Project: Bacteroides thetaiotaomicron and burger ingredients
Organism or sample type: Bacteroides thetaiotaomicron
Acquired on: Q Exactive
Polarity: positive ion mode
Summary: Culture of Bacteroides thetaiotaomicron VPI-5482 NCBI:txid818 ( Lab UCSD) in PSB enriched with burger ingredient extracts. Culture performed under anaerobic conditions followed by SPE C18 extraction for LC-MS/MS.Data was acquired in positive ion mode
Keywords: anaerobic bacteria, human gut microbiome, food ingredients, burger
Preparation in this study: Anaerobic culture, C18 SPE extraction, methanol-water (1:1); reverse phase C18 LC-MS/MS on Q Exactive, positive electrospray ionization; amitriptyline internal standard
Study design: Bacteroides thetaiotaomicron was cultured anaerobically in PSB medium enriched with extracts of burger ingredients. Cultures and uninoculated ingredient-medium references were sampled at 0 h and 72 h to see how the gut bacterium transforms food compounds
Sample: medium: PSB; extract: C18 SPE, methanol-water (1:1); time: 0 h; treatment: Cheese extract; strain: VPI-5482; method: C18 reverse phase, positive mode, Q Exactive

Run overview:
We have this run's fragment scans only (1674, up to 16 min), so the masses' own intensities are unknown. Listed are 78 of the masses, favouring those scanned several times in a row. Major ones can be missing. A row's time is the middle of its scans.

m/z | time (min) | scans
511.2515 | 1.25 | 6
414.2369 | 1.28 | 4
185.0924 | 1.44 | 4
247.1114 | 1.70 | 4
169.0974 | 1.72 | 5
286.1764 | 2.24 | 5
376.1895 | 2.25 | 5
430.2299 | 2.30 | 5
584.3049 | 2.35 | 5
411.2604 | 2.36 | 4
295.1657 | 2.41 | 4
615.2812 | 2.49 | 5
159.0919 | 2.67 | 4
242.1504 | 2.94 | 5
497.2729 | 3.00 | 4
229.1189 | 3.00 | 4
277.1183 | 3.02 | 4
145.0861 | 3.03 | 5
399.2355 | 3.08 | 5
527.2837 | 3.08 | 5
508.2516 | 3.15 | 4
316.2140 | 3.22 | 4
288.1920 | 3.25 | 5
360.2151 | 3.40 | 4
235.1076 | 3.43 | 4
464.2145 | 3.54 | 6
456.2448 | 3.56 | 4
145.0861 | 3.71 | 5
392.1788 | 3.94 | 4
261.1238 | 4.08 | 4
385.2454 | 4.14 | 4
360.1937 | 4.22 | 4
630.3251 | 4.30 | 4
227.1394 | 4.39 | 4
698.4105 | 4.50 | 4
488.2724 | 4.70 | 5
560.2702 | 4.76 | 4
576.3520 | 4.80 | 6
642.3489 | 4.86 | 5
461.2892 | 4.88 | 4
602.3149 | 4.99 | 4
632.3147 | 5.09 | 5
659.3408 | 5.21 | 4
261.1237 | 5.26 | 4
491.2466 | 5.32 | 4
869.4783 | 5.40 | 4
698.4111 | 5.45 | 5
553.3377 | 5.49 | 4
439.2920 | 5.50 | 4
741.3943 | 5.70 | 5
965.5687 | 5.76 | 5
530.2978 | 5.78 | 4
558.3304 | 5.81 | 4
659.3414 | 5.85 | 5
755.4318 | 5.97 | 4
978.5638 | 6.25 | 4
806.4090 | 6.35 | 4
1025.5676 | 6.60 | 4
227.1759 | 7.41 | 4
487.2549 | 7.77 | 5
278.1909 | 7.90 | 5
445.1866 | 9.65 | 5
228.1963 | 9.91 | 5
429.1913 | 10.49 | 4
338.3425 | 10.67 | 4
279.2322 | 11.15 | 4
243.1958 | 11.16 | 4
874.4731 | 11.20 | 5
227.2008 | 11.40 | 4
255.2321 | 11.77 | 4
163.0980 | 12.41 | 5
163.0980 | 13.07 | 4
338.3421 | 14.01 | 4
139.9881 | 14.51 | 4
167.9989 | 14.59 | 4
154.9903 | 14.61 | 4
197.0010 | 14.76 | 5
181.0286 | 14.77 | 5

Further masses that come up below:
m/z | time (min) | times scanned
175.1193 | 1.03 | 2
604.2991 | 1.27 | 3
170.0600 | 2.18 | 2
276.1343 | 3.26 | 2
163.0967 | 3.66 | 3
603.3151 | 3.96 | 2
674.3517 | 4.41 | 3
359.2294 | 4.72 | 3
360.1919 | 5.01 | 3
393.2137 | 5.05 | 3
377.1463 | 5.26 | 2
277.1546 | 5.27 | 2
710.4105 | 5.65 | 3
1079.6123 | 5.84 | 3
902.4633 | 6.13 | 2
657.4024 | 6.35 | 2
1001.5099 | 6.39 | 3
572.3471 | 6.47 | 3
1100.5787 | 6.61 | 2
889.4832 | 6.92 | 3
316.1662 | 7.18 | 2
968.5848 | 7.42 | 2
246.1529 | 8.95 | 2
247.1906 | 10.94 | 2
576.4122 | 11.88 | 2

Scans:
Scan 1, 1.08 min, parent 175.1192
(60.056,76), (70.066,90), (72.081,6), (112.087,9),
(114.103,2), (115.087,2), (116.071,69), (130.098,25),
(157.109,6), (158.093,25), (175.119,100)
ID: [M+H]+, C6H14N4O2, N=C(N)NCCCC(N)C(=O)O, Arginine [level 2]. Compound class: Carboxylic acids and derivatives.
Peak assignments:
- 70.066: C4H8N+
- 72.081: C4H10N+
- 112.087: C5H10N3+
- 114.103: C5H12N3+
- 115.087: C5H11N2O+
- 116.071: C5H10NO2+
- 130.098: C5H12N3O+
- 157.109: C6H13N4O+
- 158.093: C6H12N3O2+
- 175.119: C6H15N4O2+ (precursor)

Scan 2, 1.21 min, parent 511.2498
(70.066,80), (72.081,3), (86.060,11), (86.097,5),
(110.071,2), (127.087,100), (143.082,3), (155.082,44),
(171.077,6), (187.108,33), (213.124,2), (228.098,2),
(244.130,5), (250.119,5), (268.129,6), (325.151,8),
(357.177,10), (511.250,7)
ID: [M+H]+ of C22H34N6O8; a weak lead is CC(NC(=O)C1CCCN1C(=O)CNC(=O)C1CC(O)CN1C(=O)C1CCCN1C(=O)CN)C(=O)O or something close to it. Estimated probability 0.65. Likely class: Polypeptides.
Peak assignments:
- 70.066: C4H8N+
- 86.060: C4H8NO+
- 86.097: C5H12N+
- 127.087: C6H11N2O+
- 155.082: C7H11N2O2+
- 171.077: C7H11N2O3+
- 187.108: C8H15N2O3+
- 244.130: C10H18N3O4+
- 250.119: C12H16N3O3+
- 268.129: C12H18N3O4+
- 325.151: C14H21N4O5+
- 357.177: C15H25N4O6+
- 511.250: C22H35N6O8+ (precursor)

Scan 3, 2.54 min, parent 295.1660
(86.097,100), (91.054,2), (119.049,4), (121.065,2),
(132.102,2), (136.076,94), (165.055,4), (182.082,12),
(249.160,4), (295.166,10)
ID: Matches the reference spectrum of Ile-Tyr. Formula C15H22N2O4, ion [M+H]+, structure CCC(C)C(N)C(=O)NC(Cc1ccc(O)cc1)C(=O)O. A positional isomer or stereoisomer could give the same spectrum. Compound class: Organic acids and derivatives / Carboxylic acids and derivatives.
Peak assignments:
- 86.097: C5H12N+
- 91.054: C7H7+
- 119.049: C8H7O+
- 136.076: C8H10NO+
- 165.055: C9H9O3+
- 182.082: C9H12NO3+
- 295.166: C15H23N2O4+ (precursor)

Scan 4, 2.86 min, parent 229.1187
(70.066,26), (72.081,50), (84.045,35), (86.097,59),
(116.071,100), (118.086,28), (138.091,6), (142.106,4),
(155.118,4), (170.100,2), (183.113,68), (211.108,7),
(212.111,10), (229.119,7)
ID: Neutral formula C10H16N2O4 ([M+H]+); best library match Pyroglutamylvaline, SMILES CC(C)C(NC(=O)C1CCC(=O)N1)C(=O)O. Class: Organic acids and derivatives / Carboxylic acids and derivatives.
Peak assignments:
- 70.066: C4H8N+ pyrrolinium (proline/pyrrolidine immonium)
- 72.081: C4H10N+ valine immonium
- 84.045: C4H6NO+
- 86.097: C5H12N+
- 116.071: C5H10NO2+
- 118.086: C5H12NO2+
- 138.091: C8H12NO+
- 155.118: C8H15N2O+
- 183.113: C9H15N2O2+
- 211.108: C10H15N2O3+
- 229.119: C10H17N2O4+ (precursor)

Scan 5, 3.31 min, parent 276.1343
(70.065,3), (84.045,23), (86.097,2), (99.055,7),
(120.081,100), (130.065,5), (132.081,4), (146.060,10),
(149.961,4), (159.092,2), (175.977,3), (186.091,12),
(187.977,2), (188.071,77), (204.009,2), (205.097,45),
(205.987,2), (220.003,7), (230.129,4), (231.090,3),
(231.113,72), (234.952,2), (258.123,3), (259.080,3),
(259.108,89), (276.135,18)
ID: [M+H]+ of C14H17N3O3; a weak lead is Alanyl-tryptophan, CC(N)C(=O)NC(Cc1c[nH]c2ccccc12)C(=O)O or something close to it. Estimated probability 0.68. Likely class: Carboxylic acids and derivatives.
Peak assignments:
- 84.045: C4H6NO+
- 99.055: C4H7N2O+
- 120.081: C8H10N+
- 130.065: C9H8N+
- 132.081: C9H10N+
- 146.060: C9H8NO+
- 186.091: C12H12NO+
- 188.071: C11H10NO2+
- 205.097: C11H13N2O2+
- 230.129: C13H16N3O+
- 231.113: C13H15N2O2+
- 259.108: C14H15N2O3+
- 276.135: C14H18N3O3+ (precursor)

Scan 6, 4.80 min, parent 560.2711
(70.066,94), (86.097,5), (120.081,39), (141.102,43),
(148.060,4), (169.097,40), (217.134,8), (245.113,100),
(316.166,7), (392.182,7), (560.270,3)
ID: Likely CC(N)C(=O)N1CCCC1C(=O)NC(Cc1ccccc1)C(=O)N1CCCC1C(=O)NC(CCC(=O)O)C(=O)O or a close isomer (C27H37N5O8, [M+H]+). Estimated probability 0.77. Likely class: Polypeptides.
Peak assignments:
- 70.066: C4H8N+
- 86.097: C5H12N+
- 120.081: C8H10N+
- 141.102: C7H13N2O+
- 169.097: C8H13N2O2+
- 217.134: C13H17N2O+
- 245.113: C10H17N2O5+
- 316.166: C17H22N3O3+
- 392.182: C19H26N3O6+
- 560.270: C27H38N5O8+ (precursor)

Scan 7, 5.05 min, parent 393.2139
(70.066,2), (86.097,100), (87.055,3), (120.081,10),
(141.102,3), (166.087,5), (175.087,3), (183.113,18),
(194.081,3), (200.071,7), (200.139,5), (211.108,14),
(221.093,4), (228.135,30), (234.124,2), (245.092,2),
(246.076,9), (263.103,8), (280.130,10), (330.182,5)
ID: [M+H]+ of C19H28N4O5; a weak lead is Leu-Asn-Phe, CC(C)CC(N)C(=O)NC(CC(N)=O)C(=O)NC(Cc1ccccc1)C(=O)O or something close to it. Estimated probability 0.52. Likely class: Polypeptides.
Ranked candidates for C19H28N4O5 [M+H]+:
- Leu-Asn-Phe, CC(C)CC(N)C(=O)NC(CC(N)=O)C(=O)NC(Cc1ccccc1)C(=O)O (0.30)
- Ile-Asn-Phe, CCC(C)C(N)C(=O)NC(CC(N)=O)C(=O)NC(Cc1ccccc1)C(=O)O (0.10)
- other (0.60)
Peak assignments:
- 86.097: C5H12N+
- 120.081: C8H10N+
- 166.087: C9H12NO2+
- 183.113: C9H15N2O2+
- 200.071: C12H10NO2+
- 200.139: C9H18N3O2+
- 211.108: C10H15N2O3+
- 221.093: C11H13N2O3+
- 228.135: C10H18N3O3+
- 246.076: C13H12NO4+
- 263.103: C13H15N2O4+
- 280.130: C13H18N3O4+
- 330.182: C18H24N3O3+

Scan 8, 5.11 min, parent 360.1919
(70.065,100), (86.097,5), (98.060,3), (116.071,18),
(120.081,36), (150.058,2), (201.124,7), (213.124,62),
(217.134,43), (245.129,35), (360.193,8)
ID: Likely Phe-Pro-Pro, NC(Cc1ccccc1)C(=O)N1CCCC1C(=O)N1CCCC1C(=O)O or a close isomer (C19H25N3O4, [M+H]+). Estimated probability 0.74. Likely class: Polypeptides.
Peak assignments:
- 70.065: C4H8N+
- 86.097: C5H12N+
- 116.071: C5H10NO2+
- 120.081: C8H10N+
- 201.124: C9H17N2O3+
- 213.124: C10H17N2O3+
- 217.134: C13H17N2O+
- 245.129: C14H17N2O2+
- 360.193: C19H26N3O4+ (precursor)

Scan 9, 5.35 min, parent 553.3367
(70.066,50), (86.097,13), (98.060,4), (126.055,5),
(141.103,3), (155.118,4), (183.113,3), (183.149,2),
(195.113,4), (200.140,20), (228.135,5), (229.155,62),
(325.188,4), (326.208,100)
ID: [M+H]+ of C26H44N6O7; a weak lead is CCC(C)C(NC(=O)C(N)CC(N)=O)C(=O)N1CCCC1C(=O)N1CCCC1C(=O)NC(CC(C)C)C(=O)O or something close to it. Estimated probability 0.52. Likely class: Polypeptides. This scan alone may not settle the call.
Peak assignments:
- 70.066: C4H8N+
- 86.097: C5H12N+
- 126.055: C6H8NO2+
- 155.118: C8H15N2O+
- 200.140: C9H18N3O2+
- 228.135: C10H18N3O3+
- 229.155: C11H21N2O3+
- 326.208: C16H28N3O4+

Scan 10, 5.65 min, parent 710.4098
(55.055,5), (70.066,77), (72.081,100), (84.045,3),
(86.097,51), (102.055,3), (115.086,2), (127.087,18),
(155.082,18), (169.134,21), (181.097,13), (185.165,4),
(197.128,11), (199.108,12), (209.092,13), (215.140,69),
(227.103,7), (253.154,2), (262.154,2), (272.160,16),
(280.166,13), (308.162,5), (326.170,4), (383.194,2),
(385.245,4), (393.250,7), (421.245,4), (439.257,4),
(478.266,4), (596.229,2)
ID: Likely CC(C)CC(NC(=O)C(NC(=O)C1CCCN1C(=O)C(N)CCC(=O)O)C(C)C)C(=O)NCC(=O)N1CCCC1C(=O)NC(C(=O)O)C(C)C or a close isomer (C33H55N7O10, [M+H]+). Estimated probability 0.74.
Peak assignments:
- 55.055: C4H7+
- 70.066: C4H8N+
- 72.081: C4H10N+
- 86.097: C5H12N+
- 127.087: C6H11N2O+
- 155.082: C7H11N2O2+
- 169.134: C9H17N2O+
- 181.097: C9H13N2O2+
- 197.128: C10H17N2O2+
- 199.108: C9H15N2O3+
- 209.092: C10H13N2O3+
- 215.140: C10H19N2O3+
- 227.103: C10H15N2O4+
- 272.160: C12H22N3O4+
- 280.166: C14H22N3O3+

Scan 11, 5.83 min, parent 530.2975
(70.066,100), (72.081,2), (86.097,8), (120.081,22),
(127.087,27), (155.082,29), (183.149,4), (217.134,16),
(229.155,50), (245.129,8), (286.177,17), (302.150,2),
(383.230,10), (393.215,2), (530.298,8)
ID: [M+H]+ of C27H39N5O6; a weak lead is CCC(C)C(NC(=O)C1CCCN1C(=O)CNC(=O)C1CCCN1C(=O)C(N)Cc1ccccc1)C(=O)O or something close to it. Estimated probability 0.53. Likely class: Polypeptides.
Ranked candidates for C27H39N5O6 [M+H]+:
- CCC(C)C(NC(=O)C1CCCN1C(=O)CNC(=O)C1CCCN1C(=O)C(N)Cc1ccccc1)C(=O)O (0.40)
- CC(C)CC(NC(=O)C1CCCN1C(=O)CNC(=O)C1CCCN1C(=O)C(N)Cc1ccccc1)C(=O)O (in silico) (0.04)
- other (0.56)
Peak assignments:
- 70.066: C4H8N+
- 86.097: C5H12N+
- 120.081: C8H10N+
- 127.087: C6H11N2O+
- 155.082: C7H11N2O2+
- 183.149: C10H19N2O+
- 217.134: C13H17N2O+
- 229.155: C11H21N2O3+
- 245.129: C14H17N2O2+
- 286.177: C13H24N3O4+
- 383.230: C18H31N4O5+
- 530.298: C27H40N5O6+ (precursor)

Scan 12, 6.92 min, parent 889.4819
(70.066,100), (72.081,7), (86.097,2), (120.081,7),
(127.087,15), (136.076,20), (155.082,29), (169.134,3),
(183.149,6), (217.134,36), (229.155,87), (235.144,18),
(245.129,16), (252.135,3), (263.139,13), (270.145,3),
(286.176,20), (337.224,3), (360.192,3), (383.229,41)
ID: [M+H]+ of C46H64N8O10; a weak lead is CCC(C)C(NC(=O)C1CCCN1C(=O)CNC(=O)C1CCCN1C(=O)C(Cc1ccccc1)NC(=O)C1CCCN1C(=O)C(Cc1ccc(O)cc1)NC(=O)C(N)C(C)C)C(=O)O or something close to it. Estimated probability 0.52. Likely class: Carboxylic acids and derivatives.
Ranked candidates for C46H64N8O10 [M+H]+:
- CCC(C)C(NC(=O)C1CCCN1C(=O)CNC(=O)C1CCCN1C(=O)C(Cc1ccccc1)NC(=O)C1CCCN1C(=O)C(Cc1ccc(O)cc1)NC(=O)C(N)C(C)C)C(=O)O (0.23)
- CCC(C)C(NC(=O)C1CCCN1C(=O)CNC(=O)C1CCCN1C(=O)C(Cc1ccccc1)NC(=O)C1CCCN1C(=O)C(NC(=O)C(N)Cc1ccc(O)cc1)C(C)C)C(=O)O (in silico) (0.03)
- other (0.74)
Peak assignments:
- 70.066: C4H8N+
- 72.081: C4H10N+
- 120.081: C8H10N+
- 127.087: C6H11N2O+
- 136.076: C8H10NO+
- 155.082: C7H11N2O2+
- 183.149: C10H19N2O+
- 217.134: C13H17N2O+
- 229.155: C11H21N2O3+
- 235.144: C13H19N2O2+
- 245.129: C14H17N2O2+
- 263.139: C14H19N2O3+
- 286.176: C13H24N3O4+

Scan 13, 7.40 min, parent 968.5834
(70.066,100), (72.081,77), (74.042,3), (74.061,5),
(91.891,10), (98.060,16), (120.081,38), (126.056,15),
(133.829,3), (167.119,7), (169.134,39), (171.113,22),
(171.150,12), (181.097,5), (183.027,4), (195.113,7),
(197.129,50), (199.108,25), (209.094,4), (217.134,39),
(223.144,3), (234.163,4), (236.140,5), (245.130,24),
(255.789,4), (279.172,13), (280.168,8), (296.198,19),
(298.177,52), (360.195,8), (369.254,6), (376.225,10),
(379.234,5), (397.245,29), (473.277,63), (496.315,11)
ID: [M+H]+ of C49H77N9O11; a weak lead is CC(C)CC(NC(=O)C(Cc1ccccc1)NC(=O)C1CCCN1C(=O)C1CCCN1C(=O)C(NC(=O)C(NC(=O)C(NC(=O)C1CCCN1C(=O)C(N)C(C)O)C(C)C)C(C)C)C(C)C)C(=O)O or something close to it. Estimated probability 0.50. Likely class: Polypeptides.
Ranked candidates for C49H77N9O11 [M+H]+:
- CC(C)CC(NC(=O)C(Cc1ccccc1)NC(=O)C1CCCN1C(=O)C1CCCN1C(=O)C(NC(=O)C(NC(=O)C(NC(=O)C1CCCN1C(=O)C(N)C(C)O)C(C)C)C(C)C)C(C)C)C(=O)O (0.29)
- other (0.71)
Peak assignments:
- 70.066: C4H8N+
- 72.081: C4H10N+
- 74.061: C3H8NO+
- 98.060: C5H8NO+
- 120.081: C8H10N+
- 126.056: C6H8NO2+
- 167.119: C9H15N2O+
- 169.134: C9H17N2O+
- 171.113: C8H15N2O2+
- 171.150: C9H19N2O+
- 181.097: C9H13N2O2+
- 195.113: C10H15N2O2+
- 197.129: C10H17N2O2+
- 199.108: C9H15N2O3+
- 217.134: C13H17N2O+
- 236.140: C12H18N3O2+
- 245.130: C14H17N2O2+
- 279.172: C18H21N3+•
- 296.198: C15H26N3O3+
- 369.254: C23H33N2O2+

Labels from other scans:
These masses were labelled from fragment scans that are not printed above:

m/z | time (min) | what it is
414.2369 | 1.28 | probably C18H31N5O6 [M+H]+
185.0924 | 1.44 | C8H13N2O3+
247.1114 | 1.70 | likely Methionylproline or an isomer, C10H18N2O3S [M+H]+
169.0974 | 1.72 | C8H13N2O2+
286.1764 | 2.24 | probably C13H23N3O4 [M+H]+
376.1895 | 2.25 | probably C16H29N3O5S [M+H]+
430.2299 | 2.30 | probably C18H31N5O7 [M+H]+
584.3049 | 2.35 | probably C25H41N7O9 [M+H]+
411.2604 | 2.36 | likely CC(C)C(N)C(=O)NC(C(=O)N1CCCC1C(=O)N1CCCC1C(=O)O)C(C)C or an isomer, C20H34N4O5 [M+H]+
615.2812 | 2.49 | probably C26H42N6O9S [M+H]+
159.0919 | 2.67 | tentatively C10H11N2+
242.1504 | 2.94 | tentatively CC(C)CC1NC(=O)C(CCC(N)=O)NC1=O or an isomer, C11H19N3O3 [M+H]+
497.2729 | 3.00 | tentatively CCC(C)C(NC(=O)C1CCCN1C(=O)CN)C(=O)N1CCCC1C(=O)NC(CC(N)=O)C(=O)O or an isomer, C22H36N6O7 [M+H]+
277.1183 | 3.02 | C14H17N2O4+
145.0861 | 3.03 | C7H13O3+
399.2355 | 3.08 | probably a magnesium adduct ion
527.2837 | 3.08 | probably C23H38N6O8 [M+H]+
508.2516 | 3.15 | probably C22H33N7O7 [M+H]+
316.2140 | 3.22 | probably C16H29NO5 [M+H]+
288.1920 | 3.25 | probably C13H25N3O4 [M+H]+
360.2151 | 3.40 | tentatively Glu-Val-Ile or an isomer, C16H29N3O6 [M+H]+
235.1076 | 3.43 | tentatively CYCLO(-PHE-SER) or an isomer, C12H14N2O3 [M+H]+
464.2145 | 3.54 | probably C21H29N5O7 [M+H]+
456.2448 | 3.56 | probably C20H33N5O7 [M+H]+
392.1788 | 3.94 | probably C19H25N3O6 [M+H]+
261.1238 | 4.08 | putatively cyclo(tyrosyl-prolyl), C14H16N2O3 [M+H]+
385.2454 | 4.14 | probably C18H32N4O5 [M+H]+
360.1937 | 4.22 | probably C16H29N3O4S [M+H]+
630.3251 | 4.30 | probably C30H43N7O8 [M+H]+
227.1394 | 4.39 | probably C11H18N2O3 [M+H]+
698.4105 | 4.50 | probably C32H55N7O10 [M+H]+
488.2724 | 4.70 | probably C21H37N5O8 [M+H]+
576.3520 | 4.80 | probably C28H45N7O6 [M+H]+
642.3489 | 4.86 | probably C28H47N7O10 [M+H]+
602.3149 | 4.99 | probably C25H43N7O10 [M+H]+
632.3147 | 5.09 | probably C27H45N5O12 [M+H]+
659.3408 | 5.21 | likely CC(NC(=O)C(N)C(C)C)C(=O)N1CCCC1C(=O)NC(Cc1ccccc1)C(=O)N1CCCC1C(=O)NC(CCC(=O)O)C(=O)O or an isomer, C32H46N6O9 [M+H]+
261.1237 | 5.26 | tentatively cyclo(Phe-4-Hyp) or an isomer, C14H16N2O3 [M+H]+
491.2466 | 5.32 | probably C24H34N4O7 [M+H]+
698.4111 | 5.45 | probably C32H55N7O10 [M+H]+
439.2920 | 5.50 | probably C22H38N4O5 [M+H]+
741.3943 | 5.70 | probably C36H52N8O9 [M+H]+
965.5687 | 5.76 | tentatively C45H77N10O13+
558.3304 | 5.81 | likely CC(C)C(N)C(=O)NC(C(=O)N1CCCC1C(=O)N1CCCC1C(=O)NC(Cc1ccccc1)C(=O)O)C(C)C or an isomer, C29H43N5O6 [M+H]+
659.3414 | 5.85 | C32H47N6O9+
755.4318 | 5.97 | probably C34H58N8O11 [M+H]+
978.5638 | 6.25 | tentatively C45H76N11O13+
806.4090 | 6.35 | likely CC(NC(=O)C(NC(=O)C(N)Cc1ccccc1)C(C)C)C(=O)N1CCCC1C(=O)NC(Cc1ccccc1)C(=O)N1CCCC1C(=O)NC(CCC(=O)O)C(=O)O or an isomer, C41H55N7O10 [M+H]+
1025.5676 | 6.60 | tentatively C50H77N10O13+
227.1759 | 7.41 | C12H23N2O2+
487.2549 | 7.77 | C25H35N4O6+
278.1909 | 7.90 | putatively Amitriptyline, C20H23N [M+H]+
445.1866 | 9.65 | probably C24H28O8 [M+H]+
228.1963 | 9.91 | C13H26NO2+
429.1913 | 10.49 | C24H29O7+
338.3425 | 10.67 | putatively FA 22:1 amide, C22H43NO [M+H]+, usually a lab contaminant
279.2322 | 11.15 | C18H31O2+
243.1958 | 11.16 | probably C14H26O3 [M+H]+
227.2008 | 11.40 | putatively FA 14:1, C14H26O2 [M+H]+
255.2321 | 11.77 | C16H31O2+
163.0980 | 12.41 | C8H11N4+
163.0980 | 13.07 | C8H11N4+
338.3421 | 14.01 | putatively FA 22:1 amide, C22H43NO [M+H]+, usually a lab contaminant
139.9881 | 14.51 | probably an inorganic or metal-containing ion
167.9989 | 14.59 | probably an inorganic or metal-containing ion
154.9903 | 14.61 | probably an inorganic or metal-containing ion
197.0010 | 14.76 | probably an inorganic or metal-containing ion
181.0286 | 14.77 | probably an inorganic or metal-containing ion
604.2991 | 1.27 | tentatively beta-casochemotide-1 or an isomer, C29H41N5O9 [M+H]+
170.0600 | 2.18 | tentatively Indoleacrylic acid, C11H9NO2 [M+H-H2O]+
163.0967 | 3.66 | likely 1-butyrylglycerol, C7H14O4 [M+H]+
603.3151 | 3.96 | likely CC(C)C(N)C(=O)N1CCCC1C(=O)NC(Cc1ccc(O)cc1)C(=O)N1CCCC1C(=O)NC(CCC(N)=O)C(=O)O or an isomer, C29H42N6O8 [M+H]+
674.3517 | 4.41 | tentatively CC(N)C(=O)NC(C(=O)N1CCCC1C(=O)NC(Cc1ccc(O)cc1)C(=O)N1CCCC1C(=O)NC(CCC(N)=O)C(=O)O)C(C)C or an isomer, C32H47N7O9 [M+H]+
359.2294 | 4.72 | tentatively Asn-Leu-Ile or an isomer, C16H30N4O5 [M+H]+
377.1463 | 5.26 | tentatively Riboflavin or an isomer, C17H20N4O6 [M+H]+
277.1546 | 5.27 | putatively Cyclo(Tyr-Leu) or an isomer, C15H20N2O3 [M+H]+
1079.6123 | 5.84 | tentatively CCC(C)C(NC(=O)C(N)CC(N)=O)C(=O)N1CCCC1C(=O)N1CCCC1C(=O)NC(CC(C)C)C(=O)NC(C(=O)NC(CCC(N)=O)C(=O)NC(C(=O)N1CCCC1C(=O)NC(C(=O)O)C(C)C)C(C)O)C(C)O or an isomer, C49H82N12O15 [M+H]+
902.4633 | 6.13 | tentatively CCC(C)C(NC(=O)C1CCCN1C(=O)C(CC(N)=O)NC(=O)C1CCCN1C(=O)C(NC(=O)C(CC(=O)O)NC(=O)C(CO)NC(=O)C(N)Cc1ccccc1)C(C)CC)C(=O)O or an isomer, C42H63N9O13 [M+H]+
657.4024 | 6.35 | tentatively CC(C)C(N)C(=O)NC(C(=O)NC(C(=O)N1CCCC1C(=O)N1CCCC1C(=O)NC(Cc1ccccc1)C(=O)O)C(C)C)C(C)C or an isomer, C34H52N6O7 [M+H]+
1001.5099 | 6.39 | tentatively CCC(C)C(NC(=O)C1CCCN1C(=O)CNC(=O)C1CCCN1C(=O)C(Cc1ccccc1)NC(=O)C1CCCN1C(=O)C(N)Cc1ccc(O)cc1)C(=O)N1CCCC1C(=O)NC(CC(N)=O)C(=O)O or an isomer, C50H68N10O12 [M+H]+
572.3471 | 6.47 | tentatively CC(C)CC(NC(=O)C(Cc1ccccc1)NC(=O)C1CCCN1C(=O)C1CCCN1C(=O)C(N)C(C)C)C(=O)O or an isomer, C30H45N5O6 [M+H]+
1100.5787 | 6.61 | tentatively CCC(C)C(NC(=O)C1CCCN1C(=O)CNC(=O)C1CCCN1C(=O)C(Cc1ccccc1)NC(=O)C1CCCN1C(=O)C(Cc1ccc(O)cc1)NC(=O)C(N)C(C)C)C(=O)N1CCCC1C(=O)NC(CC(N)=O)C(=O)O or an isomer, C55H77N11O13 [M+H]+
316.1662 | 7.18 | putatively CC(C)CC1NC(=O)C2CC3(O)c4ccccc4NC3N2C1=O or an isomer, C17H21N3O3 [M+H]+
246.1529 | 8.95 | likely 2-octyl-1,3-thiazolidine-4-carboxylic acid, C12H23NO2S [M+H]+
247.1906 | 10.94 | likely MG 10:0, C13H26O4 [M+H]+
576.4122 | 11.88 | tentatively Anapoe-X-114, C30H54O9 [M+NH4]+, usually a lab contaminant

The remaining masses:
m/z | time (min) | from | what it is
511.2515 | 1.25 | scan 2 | tentatively CC(NC(=O)C1CCCN1C(=O)CNC(=O)C1CC(O)CN1C(=O)C1CCCN1C(=O)CN)C(=O)O or an isomer, C22H34N6O8 [M+H]+
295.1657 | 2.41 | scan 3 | putatively Ile-Tyr or an isomer, C15H22N2O4 [M+H]+
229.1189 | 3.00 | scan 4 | putatively Pyroglutamylvaline, C10H16N2O4 [M+H]+
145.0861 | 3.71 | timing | probably [M+H-H2O]+ of the molecule that gives 163.0967 (likely 1-butyrylglycerol)
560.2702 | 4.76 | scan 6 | likely CC(N)C(=O)N1CCCC1C(=O)NC(Cc1ccccc1)C(=O)N1CCCC1C(=O)NC(CCC(=O)O)C(=O)O or an isomer, C27H37N5O8 [M+H]+
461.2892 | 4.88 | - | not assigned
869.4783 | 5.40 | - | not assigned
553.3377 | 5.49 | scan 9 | tentatively CCC(C)C(NC(=O)C(N)CC(N)=O)C(=O)N1CCCC1C(=O)N1CCCC1C(=O)NC(CC(C)C)C(=O)O or an isomer, C26H44N6O7 [M+H]+
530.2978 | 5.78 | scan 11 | tentatively CCC(C)C(NC(=O)C1CCCN1C(=O)CNC(=O)C1CCCN1C(=O)C(N)Cc1ccccc1)C(=O)O or an isomer, C27H39N5O6 [M+H]+
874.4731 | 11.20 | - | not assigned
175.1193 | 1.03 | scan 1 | putatively Arginine, C6H14N4O2 [M+H]+
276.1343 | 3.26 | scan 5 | tentatively Alanyl-tryptophan or an isomer, C14H17N3O3 [M+H]+
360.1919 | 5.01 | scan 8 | likely Phe-Pro-Pro or an isomer, C19H25N3O4 [M+H]+
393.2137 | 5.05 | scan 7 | tentatively Leu-Asn-Phe or an isomer, C19H28N4O5 [M+H]+
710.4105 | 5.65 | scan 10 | likely CC(C)CC(NC(=O)C(NC(=O)C1CCCN1C(=O)C(N)CCC(=O)O)C(C)C)C(=O)NCC(=O)N1CCCC1C(=O)NC(C(=O)O)C(C)C or an isomer, C33H55N7O10 [M+H]+
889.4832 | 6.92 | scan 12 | tentatively CCC(C)C(NC(=O)C1CCCN1C(=O)CNC(=O)C1CCCN1C(=O)C(Cc1ccccc1)NC(=O)C1CCCN1C(=O)C(Cc1ccc(O)cc1)NC(=O)C(N)C(C)C)C(=O)O or an isomer, C46H64N8O10 [M+H]+
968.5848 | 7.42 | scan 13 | tentatively CC(C)CC(NC(=O)C(Cc1ccccc1)NC(=O)C1CCCN1C(=O)C1CCCN1C(=O)C(NC(=O)C(NC(=O)C(NC(=O)C1CCCN1C(=O)C(N)C(C)O)C(C)C)C(C)C)C(C)C)C(=O)O or an isomer, C49H77N9O11 [M+H]+

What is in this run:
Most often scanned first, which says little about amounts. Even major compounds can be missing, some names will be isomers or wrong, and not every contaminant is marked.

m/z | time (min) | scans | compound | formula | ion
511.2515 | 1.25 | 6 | tentatively CC(NC(=O)C1CCCN1C(=O)CNC(=O)C1CC(O)CN1C(=O)C1CCCN1C(=O)CN)C(=O)O or an isomer | C22H34N6O8 | [M+H]+
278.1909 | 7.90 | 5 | putatively Amitriptyline | C20H23N | [M+H]+
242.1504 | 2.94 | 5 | tentatively CC(C)CC1NC(=O)C(CCC(N)=O)NC1=O or an isomer | C11H19N3O3 | [M+H]+
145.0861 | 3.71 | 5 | likely 1-butyrylglycerol | C7H14O4 | probably [M+H-H2O]+
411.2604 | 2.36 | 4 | likely CC(C)C(N)C(=O)NC(C(=O)N1CCCC1C(=O)N1CCCC1C(=O)O)C(C)C or an isomer | C20H34N4O5 | [M+H]+
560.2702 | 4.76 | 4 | likely CC(N)C(=O)N1CCCC1C(=O)NC(Cc1ccccc1)C(=O)N1CCCC1C(=O)NC(CCC(=O)O)C(=O)O or an isomer | C27H37N5O8 | [M+H]+
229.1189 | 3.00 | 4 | putatively Pyroglutamylvaline | C10H16N2O4 | [M+H]+
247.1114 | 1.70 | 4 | likely Methionylproline or an isomer | C10H18N2O3S | [M+H]+
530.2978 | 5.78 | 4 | tentatively CCC(C)C(NC(=O)C1CCCN1C(=O)CNC(=O)C1CCCN1C(=O)C(N)Cc1ccccc1)C(=O)O or an isomer | C27H39N5O6 | [M+H]+
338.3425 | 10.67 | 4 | putatively FA 22:1 amide, usually a lab contaminant | C22H43NO | [M+H]+
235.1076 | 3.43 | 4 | tentatively CYCLO(-PHE-SER) or an isomer | C12H14N2O3 | [M+H]+
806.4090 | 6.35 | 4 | likely CC(NC(=O)C(NC(=O)C(N)Cc1ccccc1)C(C)C)C(=O)N1CCCC1C(=O)NC(Cc1ccccc1)C(=O)N1CCCC1C(=O)NC(CCC(=O)O)C(=O)O or an isomer | C41H55N7O10 | [M+H]+
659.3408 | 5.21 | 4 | likely CC(NC(=O)C(N)C(C)C)C(=O)N1CCCC1C(=O)NC(Cc1ccccc1)C(=O)N1CCCC1C(=O)NC(CCC(=O)O)C(=O)O or an isomer | C32H46N6O9 | [M+H]+
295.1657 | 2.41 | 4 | putatively Ile-Tyr or an isomer | C15H22N2O4 | [M+H]+
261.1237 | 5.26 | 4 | tentatively cyclo(Phe-4-Hyp) or an isomer | C14H16N2O3 | [M+H]+
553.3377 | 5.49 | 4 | tentatively CCC(C)C(NC(=O)C(N)CC(N)=O)C(=O)N1CCCC1C(=O)N1CCCC1C(=O)NC(CC(C)C)C(=O)O or an isomer | C26H44N6O7 | [M+H]+
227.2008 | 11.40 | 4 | putatively FA 14:1 | C14H26O2 | [M+H]+
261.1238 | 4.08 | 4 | putatively cyclo(tyrosyl-prolyl) | C14H16N2O3 | [M+H]+
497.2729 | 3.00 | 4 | tentatively CCC(C)C(NC(=O)C1CCCN1C(=O)CN)C(=O)N1CCCC1C(=O)NC(CC(N)=O)C(=O)O or an isomer | C22H36N6O7 | [M+H]+
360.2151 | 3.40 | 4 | tentatively Glu-Val-Ile or an isomer | C16H29N3O6 | [M+H]+
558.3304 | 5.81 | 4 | likely CC(C)C(N)C(=O)NC(C(=O)N1CCCC1C(=O)N1CCCC1C(=O)NC(Cc1ccccc1)C(=O)O)C(C)C or an isomer | C29H43N5O6 | [M+H]+
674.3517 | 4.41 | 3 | tentatively CC(N)C(=O)NC(C(=O)N1CCCC1C(=O)NC(Cc1ccc(O)cc1)C(=O)N1CCCC1C(=O)NC(CCC(N)=O)C(=O)O)C(C)C or an isomer | C32H47N7O9 | [M+H]+
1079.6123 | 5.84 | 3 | tentatively CCC(C)C(NC(=O)C(N)CC(N)=O)C(=O)N1CCCC1C(=O)N1CCCC1C(=O)NC(CC(C)C)C(=O)NC(C(=O)NC(CCC(N)=O)C(=O)NC(C(=O)N1CCCC1C(=O)NC(C(=O)O)C(C)C)C(C)O)C(C)O or an isomer | C49H82N12O15 | [M+H]+
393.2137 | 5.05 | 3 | tentatively Leu-Asn-Phe or an isomer | C19H28N4O5 | [M+H]+
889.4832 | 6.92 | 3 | tentatively CCC(C)C(NC(=O)C1CCCN1C(=O)CNC(=O)C1CCCN1C(=O)C(Cc1ccccc1)NC(=O)C1CCCN1C(=O)C(Cc1ccc(O)cc1)NC(=O)C(N)C(C)C)C(=O)O or an isomer | C46H64N8O10 | [M+H]+
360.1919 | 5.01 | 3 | likely Phe-Pro-Pro or an isomer | C19H25N3O4 | [M+H]+
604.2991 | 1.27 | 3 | tentatively beta-casochemotide-1 or an isomer | C29H41N5O9 | [M+H]+
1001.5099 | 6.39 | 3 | tentatively CCC(C)C(NC(=O)C1CCCN1C(=O)CNC(=O)C1CCCN1C(=O)C(Cc1ccccc1)NC(=O)C1CCCN1C(=O)C(N)Cc1ccc(O)cc1)C(=O)N1CCCC1C(=O)NC(CC(N)=O)C(=O)O or an isomer | C50H68N10O12 | [M+H]+
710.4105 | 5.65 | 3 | likely CC(C)CC(NC(=O)C(NC(=O)C1CCCN1C(=O)C(N)CCC(=O)O)C(C)C)C(=O)NCC(=O)N1CCCC1C(=O)NC(C(=O)O)C(C)C or an isomer | C33H55N7O10 | [M+H]+
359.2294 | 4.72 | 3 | tentatively Asn-Leu-Ile or an isomer | C16H30N4O5 | [M+H]+
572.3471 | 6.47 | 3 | tentatively CC(C)CC(NC(=O)C(Cc1ccccc1)NC(=O)C1CCCN1C(=O)C1CCCN1C(=O)C(N)C(C)C)C(=O)O or an isomer | C30H45N5O6 | [M+H]+
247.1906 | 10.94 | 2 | likely MG 10:0 | C13H26O4 | [M+H]+
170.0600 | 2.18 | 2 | tentatively Indoleacrylic acid | C11H9NO2 | [M+H-H2O]+
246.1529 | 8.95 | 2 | likely 2-octyl-1,3-thiazolidine-4-carboxylic acid | C12H23NO2S | [M+H]+
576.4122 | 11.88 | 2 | tentatively Anapoe-X-114, usually a lab contaminant | C30H54O9 | [M+NH4]+
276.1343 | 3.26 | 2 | tentatively Alanyl-tryptophan or an isomer | C14H17N3O3 | [M+H]+
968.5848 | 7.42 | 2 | tentatively CC(C)CC(NC(=O)C(Cc1ccccc1)NC(=O)C1CCCN1C(=O)C1CCCN1C(=O)C(NC(=O)C(NC(=O)C(NC(=O)C1CCCN1C(=O)C(N)C(C)O)C(C)C)C(C)C)C(C)C)C(=O)O or an isomer | C49H77N9O11 | [M+H]+
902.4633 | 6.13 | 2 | tentatively CCC(C)C(NC(=O)C1CCCN1C(=O)C(CC(N)=O)NC(=O)C1CCCN1C(=O)C(NC(=O)C(CC(=O)O)NC(=O)C(CO)NC(=O)C(N)Cc1ccccc1)C(C)CC)C(=O)O or an isomer | C42H63N9O13 | [M+H]+
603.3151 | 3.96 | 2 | likely CC(C)C(N)C(=O)N1CCCC1C(=O)NC(Cc1ccc(O)cc1)C(=O)N1CCCC1C(=O)NC(CCC(N)=O)C(=O)O or an isomer | C29H42N6O8 | [M+H]+
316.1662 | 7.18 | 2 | putatively CC(C)CC1NC(=O)C2CC3(O)c4ccccc4NC3N2C1=O or an isomer | C17H21N3O3 | [M+H]+
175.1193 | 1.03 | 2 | putatively Arginine | C6H14N4O2 | [M+H]+
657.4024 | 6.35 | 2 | tentatively CC(C)C(N)C(=O)NC(C(=O)NC(C(=O)N1CCCC1C(=O)N1CCCC1C(=O)NC(Cc1ccccc1)C(=O)O)C(C)C)C(C)C or an isomer | C34H52N6O7 | [M+H]+
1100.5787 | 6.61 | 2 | tentatively CCC(C)C(NC(=O)C1CCCN1C(=O)CNC(=O)C1CCCN1C(=O)C(Cc1ccccc1)NC(=O)C1CCCN1C(=O)C(Cc1ccc(O)cc1)NC(=O)C(N)C(C)C)C(=O)N1CCCC1C(=O)NC(CC(N)=O)C(=O)O or an isomer | C55H77N11O13 | [M+H]+
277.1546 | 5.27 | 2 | putatively Cyclo(Tyr-Leu) or an isomer | C15H20N2O3 | [M+H]+
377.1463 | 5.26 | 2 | tentatively Riboflavin or an isomer | C17H20N4O6 | [M+H]+